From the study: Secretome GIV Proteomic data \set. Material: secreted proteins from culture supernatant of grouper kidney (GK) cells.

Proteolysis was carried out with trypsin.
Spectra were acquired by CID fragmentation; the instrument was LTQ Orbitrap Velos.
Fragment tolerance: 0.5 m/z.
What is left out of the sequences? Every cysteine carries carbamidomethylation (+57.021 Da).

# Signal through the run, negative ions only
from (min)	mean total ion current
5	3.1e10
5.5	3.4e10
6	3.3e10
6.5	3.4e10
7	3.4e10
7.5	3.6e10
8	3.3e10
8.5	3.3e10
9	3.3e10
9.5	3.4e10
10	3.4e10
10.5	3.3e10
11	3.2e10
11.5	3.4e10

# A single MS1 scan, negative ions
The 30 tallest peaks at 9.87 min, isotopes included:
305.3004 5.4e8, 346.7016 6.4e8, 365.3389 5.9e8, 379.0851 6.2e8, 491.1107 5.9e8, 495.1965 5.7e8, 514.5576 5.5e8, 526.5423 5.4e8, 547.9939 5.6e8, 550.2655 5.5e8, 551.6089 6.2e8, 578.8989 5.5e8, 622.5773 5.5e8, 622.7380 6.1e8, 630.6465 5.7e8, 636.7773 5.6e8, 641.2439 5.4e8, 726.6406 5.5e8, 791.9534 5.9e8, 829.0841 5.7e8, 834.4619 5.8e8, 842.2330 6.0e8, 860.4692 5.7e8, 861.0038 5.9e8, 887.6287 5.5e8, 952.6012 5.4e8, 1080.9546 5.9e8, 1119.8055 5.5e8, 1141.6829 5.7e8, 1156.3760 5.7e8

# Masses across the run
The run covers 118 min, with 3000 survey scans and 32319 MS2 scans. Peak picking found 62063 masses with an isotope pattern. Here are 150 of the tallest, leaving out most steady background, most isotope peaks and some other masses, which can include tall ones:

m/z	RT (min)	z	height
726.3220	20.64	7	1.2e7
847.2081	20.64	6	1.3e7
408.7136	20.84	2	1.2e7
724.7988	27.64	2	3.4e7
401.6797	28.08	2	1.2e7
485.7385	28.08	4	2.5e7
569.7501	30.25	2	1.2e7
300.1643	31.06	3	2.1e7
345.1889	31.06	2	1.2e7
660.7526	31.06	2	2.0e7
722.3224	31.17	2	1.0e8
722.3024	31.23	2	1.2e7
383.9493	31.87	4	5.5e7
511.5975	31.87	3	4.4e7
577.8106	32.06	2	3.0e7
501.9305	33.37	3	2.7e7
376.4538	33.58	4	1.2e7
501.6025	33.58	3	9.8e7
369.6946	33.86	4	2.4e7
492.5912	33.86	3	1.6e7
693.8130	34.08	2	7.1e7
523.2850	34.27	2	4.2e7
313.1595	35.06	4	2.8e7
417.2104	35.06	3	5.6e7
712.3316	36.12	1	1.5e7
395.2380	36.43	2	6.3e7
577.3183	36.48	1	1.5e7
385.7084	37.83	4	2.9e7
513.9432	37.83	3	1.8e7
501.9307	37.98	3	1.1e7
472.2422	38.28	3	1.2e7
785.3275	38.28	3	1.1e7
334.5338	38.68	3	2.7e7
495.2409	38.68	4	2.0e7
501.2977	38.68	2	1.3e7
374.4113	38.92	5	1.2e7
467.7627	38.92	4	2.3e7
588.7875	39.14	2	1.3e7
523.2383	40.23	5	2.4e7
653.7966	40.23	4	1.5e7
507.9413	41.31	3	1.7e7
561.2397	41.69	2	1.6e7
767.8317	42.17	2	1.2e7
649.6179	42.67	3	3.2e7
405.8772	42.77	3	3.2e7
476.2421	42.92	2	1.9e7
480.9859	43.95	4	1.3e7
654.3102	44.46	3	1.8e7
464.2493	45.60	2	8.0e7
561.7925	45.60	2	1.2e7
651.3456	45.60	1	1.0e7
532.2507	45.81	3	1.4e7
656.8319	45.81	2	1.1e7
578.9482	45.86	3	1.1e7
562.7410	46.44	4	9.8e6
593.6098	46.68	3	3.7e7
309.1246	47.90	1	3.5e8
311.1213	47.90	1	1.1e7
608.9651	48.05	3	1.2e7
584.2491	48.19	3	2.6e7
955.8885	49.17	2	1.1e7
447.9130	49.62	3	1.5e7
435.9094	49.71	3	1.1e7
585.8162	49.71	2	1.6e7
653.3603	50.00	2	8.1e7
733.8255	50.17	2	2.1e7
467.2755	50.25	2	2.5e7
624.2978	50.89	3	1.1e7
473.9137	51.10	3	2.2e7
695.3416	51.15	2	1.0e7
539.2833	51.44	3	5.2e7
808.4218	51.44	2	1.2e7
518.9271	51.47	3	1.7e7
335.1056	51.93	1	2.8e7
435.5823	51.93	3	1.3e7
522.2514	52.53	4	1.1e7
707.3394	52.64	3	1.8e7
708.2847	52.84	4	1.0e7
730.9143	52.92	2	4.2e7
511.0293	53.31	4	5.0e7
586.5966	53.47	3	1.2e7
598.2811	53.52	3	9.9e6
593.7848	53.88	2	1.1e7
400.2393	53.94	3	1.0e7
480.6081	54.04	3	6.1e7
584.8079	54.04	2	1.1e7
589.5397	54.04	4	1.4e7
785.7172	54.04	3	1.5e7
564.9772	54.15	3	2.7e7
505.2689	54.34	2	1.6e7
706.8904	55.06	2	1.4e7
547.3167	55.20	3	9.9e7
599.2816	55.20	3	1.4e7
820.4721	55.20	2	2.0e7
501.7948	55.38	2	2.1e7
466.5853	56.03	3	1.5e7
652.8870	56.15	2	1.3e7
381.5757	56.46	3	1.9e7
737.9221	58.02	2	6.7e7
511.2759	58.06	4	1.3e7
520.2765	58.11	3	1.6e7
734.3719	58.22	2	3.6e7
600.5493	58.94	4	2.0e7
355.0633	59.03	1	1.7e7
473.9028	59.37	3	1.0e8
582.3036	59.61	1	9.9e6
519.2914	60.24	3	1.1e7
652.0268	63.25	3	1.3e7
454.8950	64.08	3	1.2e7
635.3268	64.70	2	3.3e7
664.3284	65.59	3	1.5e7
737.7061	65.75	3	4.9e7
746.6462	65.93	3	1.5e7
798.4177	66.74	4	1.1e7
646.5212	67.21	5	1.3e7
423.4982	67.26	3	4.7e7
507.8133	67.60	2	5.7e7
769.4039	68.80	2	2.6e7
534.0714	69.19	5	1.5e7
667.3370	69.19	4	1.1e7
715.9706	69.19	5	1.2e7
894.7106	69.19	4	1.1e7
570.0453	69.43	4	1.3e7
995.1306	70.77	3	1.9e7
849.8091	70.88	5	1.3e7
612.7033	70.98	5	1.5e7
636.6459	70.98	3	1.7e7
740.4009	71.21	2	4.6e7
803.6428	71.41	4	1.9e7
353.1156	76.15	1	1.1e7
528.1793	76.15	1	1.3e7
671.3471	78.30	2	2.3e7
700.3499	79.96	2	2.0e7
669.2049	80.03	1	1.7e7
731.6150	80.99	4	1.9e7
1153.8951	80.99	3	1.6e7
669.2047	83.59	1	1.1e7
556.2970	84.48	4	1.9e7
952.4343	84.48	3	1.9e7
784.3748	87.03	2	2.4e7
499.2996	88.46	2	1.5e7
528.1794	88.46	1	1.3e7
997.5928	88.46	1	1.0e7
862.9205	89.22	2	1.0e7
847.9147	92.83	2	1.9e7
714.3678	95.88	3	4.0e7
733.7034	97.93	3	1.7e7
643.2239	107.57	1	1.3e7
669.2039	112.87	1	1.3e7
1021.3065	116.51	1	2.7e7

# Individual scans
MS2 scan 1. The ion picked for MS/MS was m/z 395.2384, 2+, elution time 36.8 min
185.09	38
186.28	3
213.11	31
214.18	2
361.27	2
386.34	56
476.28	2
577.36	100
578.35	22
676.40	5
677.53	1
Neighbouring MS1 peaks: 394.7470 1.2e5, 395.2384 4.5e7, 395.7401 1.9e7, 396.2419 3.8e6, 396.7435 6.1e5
Top hit: LVTDLTK
Probability: 99%
Marked peaks: a2 at 185.09; b2 at 213.11; y3 at 361.27; precursor-H2O²⁺ at 386.34; y4 at 476.28; y5 at 577.36; y5+i at 578.35; y6 at 676.40; y6+i at 677.53

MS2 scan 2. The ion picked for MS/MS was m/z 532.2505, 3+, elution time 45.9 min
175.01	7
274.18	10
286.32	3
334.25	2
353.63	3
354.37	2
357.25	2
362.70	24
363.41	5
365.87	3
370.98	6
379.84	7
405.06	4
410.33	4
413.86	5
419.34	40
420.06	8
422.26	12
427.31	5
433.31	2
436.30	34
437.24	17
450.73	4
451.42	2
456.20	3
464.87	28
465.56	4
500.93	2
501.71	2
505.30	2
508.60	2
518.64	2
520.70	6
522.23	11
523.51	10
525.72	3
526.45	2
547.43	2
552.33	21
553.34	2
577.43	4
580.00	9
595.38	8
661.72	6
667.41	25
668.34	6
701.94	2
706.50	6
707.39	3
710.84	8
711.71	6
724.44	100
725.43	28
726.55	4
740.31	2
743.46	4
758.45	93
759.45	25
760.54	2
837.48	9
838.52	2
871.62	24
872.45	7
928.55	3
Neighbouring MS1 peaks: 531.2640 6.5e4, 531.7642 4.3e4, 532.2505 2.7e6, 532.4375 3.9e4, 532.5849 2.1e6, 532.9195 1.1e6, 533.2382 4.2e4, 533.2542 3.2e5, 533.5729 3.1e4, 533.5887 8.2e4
Top hit: KTYDSYLGDDYVR
Probability: 99%
Marked peaks: y2 at 274.18; y6²⁺ at 362.70; b6²⁺ at 379.84; y7²⁺ or y3-H2O at 419.34; b7²⁺ at 436.30; b8²⁺ at 464.87; y8²⁺ at 500.93; b9²⁺ at 522.23; y4 at 552.33; y4+i at 553.34; b10²⁺ at 580.00; b5 at 595.38; y5 at 667.41; y5+i at 668.34; y6 at 724.44; y6+i at 725.43; b6 at 758.45; b6+i at 759.45; y7 at 837.48; y7+i at 838.52; b7 at 871.62; b7+i at 872.45; b8 at 928.55

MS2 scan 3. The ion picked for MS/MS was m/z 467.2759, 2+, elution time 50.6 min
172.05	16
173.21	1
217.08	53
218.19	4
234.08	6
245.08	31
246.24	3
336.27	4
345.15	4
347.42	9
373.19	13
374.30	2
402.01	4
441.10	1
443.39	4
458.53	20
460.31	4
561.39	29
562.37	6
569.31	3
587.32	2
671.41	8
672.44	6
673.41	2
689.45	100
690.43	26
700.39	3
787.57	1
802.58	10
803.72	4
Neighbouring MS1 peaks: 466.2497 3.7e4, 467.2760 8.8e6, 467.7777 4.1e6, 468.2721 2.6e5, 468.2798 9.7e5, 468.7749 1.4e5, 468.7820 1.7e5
Top hit: MIQTILSK
Probability: 99%
Marked peaks: a2 at 217.08; y2 at 234.08; b2 at 245.08; y6-H2O²⁺ at 336.27; y3 at 347.42; b3 at 373.19; b3+i at 374.30; y4-NH3 at 443.39; precursor-H2O²⁺ at 458.53; y4 at 460.31; y5 at 561.39; y5+i at 562.37; b5-H2O at 569.31; b5 at 587.32; y6-H2O at 671.41; y6 at 689.45; y6+i at 690.43; b6 at 700.39; y7 at 802.58; y7+i at 803.72

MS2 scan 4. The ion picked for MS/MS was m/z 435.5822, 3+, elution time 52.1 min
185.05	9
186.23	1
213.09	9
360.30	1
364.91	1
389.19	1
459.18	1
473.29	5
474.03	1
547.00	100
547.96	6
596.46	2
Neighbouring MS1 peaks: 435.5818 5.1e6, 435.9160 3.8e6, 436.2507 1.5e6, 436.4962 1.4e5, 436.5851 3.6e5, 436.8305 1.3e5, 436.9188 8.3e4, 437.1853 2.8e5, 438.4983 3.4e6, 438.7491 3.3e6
Top hit: LVFADRDVITR
Probability: 90%
Marked peaks: a2 at 185.05; b2 at 213.09; y8²⁺ at 473.29; y9²⁺ at 547.00; y10²⁺ at 596.46

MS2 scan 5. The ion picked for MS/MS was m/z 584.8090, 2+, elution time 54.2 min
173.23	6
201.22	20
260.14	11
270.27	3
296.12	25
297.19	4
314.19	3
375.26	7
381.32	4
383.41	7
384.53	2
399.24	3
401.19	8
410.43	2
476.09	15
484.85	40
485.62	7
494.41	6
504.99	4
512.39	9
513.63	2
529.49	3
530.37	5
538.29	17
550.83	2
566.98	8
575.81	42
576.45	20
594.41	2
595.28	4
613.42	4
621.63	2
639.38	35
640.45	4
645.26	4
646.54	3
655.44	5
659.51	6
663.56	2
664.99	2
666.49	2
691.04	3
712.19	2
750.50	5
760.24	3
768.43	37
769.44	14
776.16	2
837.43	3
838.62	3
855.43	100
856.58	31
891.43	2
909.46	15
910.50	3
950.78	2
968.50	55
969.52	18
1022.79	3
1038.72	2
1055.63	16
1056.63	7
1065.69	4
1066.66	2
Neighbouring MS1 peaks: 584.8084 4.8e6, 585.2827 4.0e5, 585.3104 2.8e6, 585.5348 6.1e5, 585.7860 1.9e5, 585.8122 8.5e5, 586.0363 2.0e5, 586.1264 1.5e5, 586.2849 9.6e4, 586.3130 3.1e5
Top hit: LSISETYDLK
Probability: 99%
Marked peaks: a2 at 173.23; b2 at 201.22; y2 at 260.14; b3-H2O at 296.12; b3 at 314.19; y3 at 375.26; b4-H2O at 383.41; b4-H2O+i at 384.53; b4 at 401.19; y8²⁺ at 484.85; b5-H2O at 512.39; b5 at 530.37; y4 at 538.29; precursor-H2O²⁺ at 575.81; b6-H2O at 613.42; y5 at 639.38; y5+i at 640.45; y6-H2O at 750.50; y6 at 768.43; y6+i at 769.44; y7-H2O at 837.43; y7 at 855.43; y7+i at 856.58; b8-H2O at 891.43; b8 at 909.46; b8+i at 910.50; y8 at 968.50; y8+i at 969.52; y9 at 1055.63; y9+i at 1056.63

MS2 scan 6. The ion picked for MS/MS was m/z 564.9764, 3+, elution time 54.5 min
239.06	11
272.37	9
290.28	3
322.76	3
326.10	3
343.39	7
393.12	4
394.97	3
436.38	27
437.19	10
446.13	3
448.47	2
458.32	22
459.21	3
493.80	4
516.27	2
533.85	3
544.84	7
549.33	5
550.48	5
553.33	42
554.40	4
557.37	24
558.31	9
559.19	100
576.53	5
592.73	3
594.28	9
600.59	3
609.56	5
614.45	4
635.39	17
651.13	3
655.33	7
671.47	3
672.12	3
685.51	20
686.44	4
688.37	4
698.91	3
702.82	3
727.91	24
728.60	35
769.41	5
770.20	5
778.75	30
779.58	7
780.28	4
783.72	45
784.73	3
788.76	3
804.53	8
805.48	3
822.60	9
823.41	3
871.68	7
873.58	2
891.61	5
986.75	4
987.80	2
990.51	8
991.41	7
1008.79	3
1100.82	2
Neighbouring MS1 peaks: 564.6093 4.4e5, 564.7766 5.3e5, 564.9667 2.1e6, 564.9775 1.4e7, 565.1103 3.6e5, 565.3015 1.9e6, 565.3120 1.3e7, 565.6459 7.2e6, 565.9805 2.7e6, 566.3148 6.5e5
Top hit: HTLNQIDSVKVWPR
Probability: 99%
Marked peaks: b2 at 239.06; y2 at 272.37; y7²⁺ at 436.38; y3 at 458.32; y3+i at 459.21; y8²⁺ at 493.80; y4 at 557.37; y4+i at 558.31; precursor-H2O³⁺ at 559.19; b5 at 594.28; y10²⁺ at 614.45; y11²⁺ at 671.47; y5 at 685.51; y5+i at 686.44; y12²⁺ at 727.91; y13²⁺ at 778.75; b7 at 822.60; b7+i at 823.41; y7 at 871.68; y8 at 986.75; y8+i at 987.80

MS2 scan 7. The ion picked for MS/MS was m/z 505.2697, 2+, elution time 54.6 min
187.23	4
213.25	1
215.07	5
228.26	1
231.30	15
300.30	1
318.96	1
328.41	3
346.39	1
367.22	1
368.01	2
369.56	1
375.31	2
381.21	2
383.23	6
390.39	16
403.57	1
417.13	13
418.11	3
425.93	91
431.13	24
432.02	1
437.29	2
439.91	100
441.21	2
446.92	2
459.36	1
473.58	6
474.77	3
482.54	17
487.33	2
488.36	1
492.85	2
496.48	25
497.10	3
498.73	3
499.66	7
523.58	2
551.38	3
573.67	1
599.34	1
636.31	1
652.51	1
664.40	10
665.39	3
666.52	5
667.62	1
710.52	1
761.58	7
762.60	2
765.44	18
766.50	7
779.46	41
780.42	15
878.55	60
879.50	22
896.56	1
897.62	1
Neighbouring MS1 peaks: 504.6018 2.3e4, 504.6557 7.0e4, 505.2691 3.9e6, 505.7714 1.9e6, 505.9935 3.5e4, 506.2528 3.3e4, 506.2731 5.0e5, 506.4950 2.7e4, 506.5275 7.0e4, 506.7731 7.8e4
Top hit: LGEHNIDVL
Probability: 99%
Marked peaks: y2 at 231.30; y3-H2O at 328.41; b7²⁺ at 390.39; b8²⁺ or y8-H2O²⁺ at 439.91; y4-H2O at 441.21; precursor-H2O²⁺ at 496.48; b5 at 551.38; b6 at 664.40; b6+i at 665.39; b7-H2O at 761.58; b7-H2O+i at 762.60; b7 at 779.46; b7+i at 780.42; b8 at 878.55; b8+i at 879.50

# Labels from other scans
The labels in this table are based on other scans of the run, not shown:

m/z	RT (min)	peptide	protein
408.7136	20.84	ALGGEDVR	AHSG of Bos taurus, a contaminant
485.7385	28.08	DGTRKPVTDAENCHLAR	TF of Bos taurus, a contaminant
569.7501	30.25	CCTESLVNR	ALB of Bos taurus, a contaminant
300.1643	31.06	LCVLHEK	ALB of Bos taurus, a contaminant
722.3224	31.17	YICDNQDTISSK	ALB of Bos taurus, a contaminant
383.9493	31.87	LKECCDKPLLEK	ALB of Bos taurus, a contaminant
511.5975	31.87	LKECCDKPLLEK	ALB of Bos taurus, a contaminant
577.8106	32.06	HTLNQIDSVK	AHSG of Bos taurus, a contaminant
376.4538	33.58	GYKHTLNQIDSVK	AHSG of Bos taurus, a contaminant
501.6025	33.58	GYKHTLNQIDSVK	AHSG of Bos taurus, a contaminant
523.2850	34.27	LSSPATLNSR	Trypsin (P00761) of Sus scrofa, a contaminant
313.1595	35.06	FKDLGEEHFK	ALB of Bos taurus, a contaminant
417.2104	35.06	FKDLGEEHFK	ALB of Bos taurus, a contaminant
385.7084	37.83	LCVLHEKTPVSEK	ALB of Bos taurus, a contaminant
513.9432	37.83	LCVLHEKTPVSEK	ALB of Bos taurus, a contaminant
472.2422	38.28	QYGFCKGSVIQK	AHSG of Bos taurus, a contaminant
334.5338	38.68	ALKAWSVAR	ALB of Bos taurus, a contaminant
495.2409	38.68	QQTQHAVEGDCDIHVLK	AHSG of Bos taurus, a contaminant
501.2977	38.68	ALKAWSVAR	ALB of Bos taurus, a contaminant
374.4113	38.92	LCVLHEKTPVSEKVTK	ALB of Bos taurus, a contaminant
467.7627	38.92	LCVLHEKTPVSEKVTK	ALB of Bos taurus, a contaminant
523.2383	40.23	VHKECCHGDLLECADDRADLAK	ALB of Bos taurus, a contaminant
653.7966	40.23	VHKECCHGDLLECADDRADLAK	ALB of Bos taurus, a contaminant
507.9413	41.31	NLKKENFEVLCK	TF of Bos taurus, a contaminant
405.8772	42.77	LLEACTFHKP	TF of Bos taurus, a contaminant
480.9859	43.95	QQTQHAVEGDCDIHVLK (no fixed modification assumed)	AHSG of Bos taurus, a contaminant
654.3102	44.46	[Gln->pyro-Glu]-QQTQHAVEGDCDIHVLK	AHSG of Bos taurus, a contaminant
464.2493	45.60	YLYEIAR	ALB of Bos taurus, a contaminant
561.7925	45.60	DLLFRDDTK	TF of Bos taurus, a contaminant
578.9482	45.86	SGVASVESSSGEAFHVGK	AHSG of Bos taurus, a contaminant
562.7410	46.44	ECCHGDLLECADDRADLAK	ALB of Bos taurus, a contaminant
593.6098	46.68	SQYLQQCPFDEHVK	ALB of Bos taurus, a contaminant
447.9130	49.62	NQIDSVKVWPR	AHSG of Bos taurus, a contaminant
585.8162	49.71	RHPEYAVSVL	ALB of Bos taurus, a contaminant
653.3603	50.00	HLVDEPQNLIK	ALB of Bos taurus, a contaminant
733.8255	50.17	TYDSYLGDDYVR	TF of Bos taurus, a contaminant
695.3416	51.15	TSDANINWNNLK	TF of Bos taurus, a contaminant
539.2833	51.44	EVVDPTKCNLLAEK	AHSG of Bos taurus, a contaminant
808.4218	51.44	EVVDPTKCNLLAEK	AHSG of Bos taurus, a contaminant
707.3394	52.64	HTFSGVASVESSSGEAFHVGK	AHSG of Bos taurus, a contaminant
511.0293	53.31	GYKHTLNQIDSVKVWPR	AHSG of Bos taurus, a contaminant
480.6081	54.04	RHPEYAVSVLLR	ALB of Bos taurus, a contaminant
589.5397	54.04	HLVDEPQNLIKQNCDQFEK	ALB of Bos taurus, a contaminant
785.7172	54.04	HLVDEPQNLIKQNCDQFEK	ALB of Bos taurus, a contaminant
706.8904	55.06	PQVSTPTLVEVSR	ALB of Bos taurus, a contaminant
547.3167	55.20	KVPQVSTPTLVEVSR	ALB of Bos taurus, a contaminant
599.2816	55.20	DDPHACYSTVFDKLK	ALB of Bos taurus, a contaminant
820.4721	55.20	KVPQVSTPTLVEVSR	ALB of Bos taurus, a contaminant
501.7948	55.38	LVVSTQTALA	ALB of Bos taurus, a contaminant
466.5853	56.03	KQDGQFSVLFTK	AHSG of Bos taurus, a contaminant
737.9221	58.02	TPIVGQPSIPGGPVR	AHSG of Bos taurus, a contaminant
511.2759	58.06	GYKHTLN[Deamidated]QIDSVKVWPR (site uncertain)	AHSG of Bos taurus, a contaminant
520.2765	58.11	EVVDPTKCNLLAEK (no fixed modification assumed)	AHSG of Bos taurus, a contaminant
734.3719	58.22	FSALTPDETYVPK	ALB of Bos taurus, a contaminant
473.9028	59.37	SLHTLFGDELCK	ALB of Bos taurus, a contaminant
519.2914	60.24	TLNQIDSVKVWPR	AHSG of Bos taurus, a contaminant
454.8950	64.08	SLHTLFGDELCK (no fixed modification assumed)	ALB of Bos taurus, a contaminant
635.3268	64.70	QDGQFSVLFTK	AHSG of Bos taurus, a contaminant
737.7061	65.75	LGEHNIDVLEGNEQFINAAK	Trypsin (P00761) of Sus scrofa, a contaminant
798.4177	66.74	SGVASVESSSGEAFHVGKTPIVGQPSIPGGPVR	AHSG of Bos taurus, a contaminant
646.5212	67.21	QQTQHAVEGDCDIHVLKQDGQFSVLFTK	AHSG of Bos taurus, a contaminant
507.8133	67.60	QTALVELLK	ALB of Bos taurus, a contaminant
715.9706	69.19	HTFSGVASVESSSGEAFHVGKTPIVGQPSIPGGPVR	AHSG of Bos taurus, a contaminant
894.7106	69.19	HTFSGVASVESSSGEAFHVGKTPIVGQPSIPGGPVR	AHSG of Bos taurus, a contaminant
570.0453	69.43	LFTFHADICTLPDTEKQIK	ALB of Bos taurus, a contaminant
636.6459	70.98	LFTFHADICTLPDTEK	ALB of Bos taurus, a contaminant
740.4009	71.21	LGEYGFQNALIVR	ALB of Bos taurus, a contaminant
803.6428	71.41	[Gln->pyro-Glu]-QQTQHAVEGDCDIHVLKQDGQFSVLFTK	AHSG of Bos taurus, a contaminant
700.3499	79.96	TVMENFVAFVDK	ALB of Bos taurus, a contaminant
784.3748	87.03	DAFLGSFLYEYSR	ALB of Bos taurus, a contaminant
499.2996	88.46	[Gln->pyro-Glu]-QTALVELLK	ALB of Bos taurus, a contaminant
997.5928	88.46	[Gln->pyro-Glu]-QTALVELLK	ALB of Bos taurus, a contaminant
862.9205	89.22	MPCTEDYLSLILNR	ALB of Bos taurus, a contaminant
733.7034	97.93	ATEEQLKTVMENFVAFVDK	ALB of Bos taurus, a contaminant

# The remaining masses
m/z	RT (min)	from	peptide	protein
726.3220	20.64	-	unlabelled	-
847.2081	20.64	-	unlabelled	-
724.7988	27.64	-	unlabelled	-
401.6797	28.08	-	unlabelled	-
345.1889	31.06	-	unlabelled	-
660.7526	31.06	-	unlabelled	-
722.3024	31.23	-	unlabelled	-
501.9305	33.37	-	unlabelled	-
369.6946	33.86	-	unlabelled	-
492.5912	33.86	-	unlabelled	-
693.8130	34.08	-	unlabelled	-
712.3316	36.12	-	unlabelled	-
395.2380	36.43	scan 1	LVTDLTK	ALB of Bos taurus, a contaminant
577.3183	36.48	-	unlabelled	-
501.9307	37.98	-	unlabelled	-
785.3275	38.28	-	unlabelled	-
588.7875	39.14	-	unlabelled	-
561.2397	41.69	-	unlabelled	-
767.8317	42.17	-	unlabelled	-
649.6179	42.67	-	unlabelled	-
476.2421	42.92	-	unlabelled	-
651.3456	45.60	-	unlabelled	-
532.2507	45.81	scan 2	KTYDSYLGDDYVR	TF of Bos taurus, a contaminant
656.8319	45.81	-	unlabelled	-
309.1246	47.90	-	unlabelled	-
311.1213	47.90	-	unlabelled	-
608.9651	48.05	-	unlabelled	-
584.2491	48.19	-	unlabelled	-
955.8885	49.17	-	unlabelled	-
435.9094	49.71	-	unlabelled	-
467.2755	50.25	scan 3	MIQTILSK	GIV32
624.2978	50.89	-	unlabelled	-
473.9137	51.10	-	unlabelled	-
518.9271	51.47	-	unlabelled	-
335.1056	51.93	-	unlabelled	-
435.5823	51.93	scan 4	LVFADRDVITR	GIV87
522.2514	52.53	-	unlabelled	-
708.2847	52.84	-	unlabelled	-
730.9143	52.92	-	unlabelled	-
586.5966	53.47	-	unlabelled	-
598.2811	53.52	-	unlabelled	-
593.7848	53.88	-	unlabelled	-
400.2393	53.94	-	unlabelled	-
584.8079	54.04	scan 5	LSISETYDLK	SERPINA1 of Bos taurus, a contaminant
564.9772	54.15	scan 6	HTLNQIDSVKVWPR	AHSG of Bos taurus, a contaminant
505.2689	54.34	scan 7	LGEHNIDVL	Trypsin (P00761) of Sus scrofa, a contaminant
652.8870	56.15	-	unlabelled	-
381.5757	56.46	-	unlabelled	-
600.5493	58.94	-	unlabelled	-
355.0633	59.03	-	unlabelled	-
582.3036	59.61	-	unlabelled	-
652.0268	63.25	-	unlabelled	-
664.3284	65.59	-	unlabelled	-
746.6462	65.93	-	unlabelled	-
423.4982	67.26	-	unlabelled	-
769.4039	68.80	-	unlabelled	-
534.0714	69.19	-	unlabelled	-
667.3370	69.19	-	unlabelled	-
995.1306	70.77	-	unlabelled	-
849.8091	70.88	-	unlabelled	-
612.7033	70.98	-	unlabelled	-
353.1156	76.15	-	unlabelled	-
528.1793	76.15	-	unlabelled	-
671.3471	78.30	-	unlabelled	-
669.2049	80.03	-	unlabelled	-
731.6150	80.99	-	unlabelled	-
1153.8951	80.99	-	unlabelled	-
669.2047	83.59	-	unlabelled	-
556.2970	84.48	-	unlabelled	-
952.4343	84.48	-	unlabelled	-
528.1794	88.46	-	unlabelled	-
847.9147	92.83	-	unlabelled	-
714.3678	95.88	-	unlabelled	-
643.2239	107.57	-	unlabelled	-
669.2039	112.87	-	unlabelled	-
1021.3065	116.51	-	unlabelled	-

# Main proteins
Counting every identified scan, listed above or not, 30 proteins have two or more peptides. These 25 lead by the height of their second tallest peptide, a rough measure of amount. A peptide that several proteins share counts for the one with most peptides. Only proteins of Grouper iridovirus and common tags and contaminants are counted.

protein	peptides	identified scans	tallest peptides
Albumin (ALB, P02769, Bos taurus), a common contaminant	301	1027	1.2e8 1.0e8 1.0e8
Alpha-2-HS-glycoprotein (AHSG, P12763, Bos taurus), a common contaminant	135	585	9.8e7 6.7e7 5.2e7
Trypsin (P00761, Sus scrofa), a common contaminant	28	66	8.5e7 4.9e7 4.2e7
Serotransferrin (TF, Q29443, Bos taurus), a common contaminant	123	267	3.2e7 2.5e7 2.1e7
Fibroblast growth factor 22 (GIV78, Q5GAD8)	16	34	8.7e6 7.7e6 4.5e6
Sema domain-containing protein (GIV87, Q5GAC9)	23	38	1.3e7 5.5e6 5.4e6
Vitamin D-binding protein (GC, Q3MHN5, Bos taurus), a common contaminant	38	53	9.6e6 4.9e6 4.0e6
Alpha-1-antiproteinase (SERPINA1, P34955, Bos taurus), a common contaminant	34	45	1.1e7 4.8e6 4.4e6
Alpha-2-macroglobulin (A2M, Q7SIH1, Bos taurus), a common contaminant	51	72	6.2e6 4.7e6 4.4e6
Ig-like domain-containing protein (GIV14, Q5GAK2)	14	24	4.5e6 4.4e6 4.4e6
Hemoglobin fetal subunit beta (P02081, Bos taurus), a common contaminant	21	32	4.6e6 4.2e6 3.4e6
Antithrombin-III (SERPINC1, P41361, Bos taurus), a common contaminant	11	15	2.7e6 2.4e6 7.3e5
Insulin-like domain-containing protein (GIV32, Q5GAI4)	5	12	2.5e7 2.3e6 6.3e5
Hemoglobin subunit alpha (HBA, P01966, Bos taurus), a common contaminant	12	13	8.2e6 1.3e6 3.3e5
Inter-alpha-trypsin inhibitor heavy chain H4 (ITIH4, Q3T052, Bos taurus), a common contaminant	26	33	2.0e6 1.2e6 1.1e6
Apolipoprotein A-I (APOA1, P15497, Bos taurus), a common contaminant	17	20	1.2e6 1.2e6 6.2e5
Complement C3 (C3, Q2UVX4, Bos taurus), a common contaminant	26	26	3.9e6 1.1e6 5.5e5
Prothrombin (F2, P00735, Bos taurus), a common contaminant	8	8	9.4e5 8.4e5 2.4e5
Keratin, type II cytoskeletal 1 (KRT1, P04264, Homo sapiens), a common contaminant	6	8	2.1e6 5.5e5 1.4e5
Collagen-like protein (GIV63, Q5GAF3)	9	9	6.6e5 4.4e5 1.5e5
Pigment epithelium-derived factor (SERPINF1, Q95121, Bos taurus), a common contaminant	7	7	3.8e5 2.9e5 2.8e5
Fibroblast growth factor 10 (GIV79, Q5GAD7)	4	4	2.4e5 2.1e5 1.6e5
SAP domain-containing protein (GIV09, Q5GAK7)	7	7	5.4e5 2.0e5 1.2e5
Major capsid protein (F8TLQ3)	2	3	3.5e5 1.7e5
Collagen-like protein (GIV20, Q5GAJ6)	6	6	2.4e5 1.4e5 1.3e5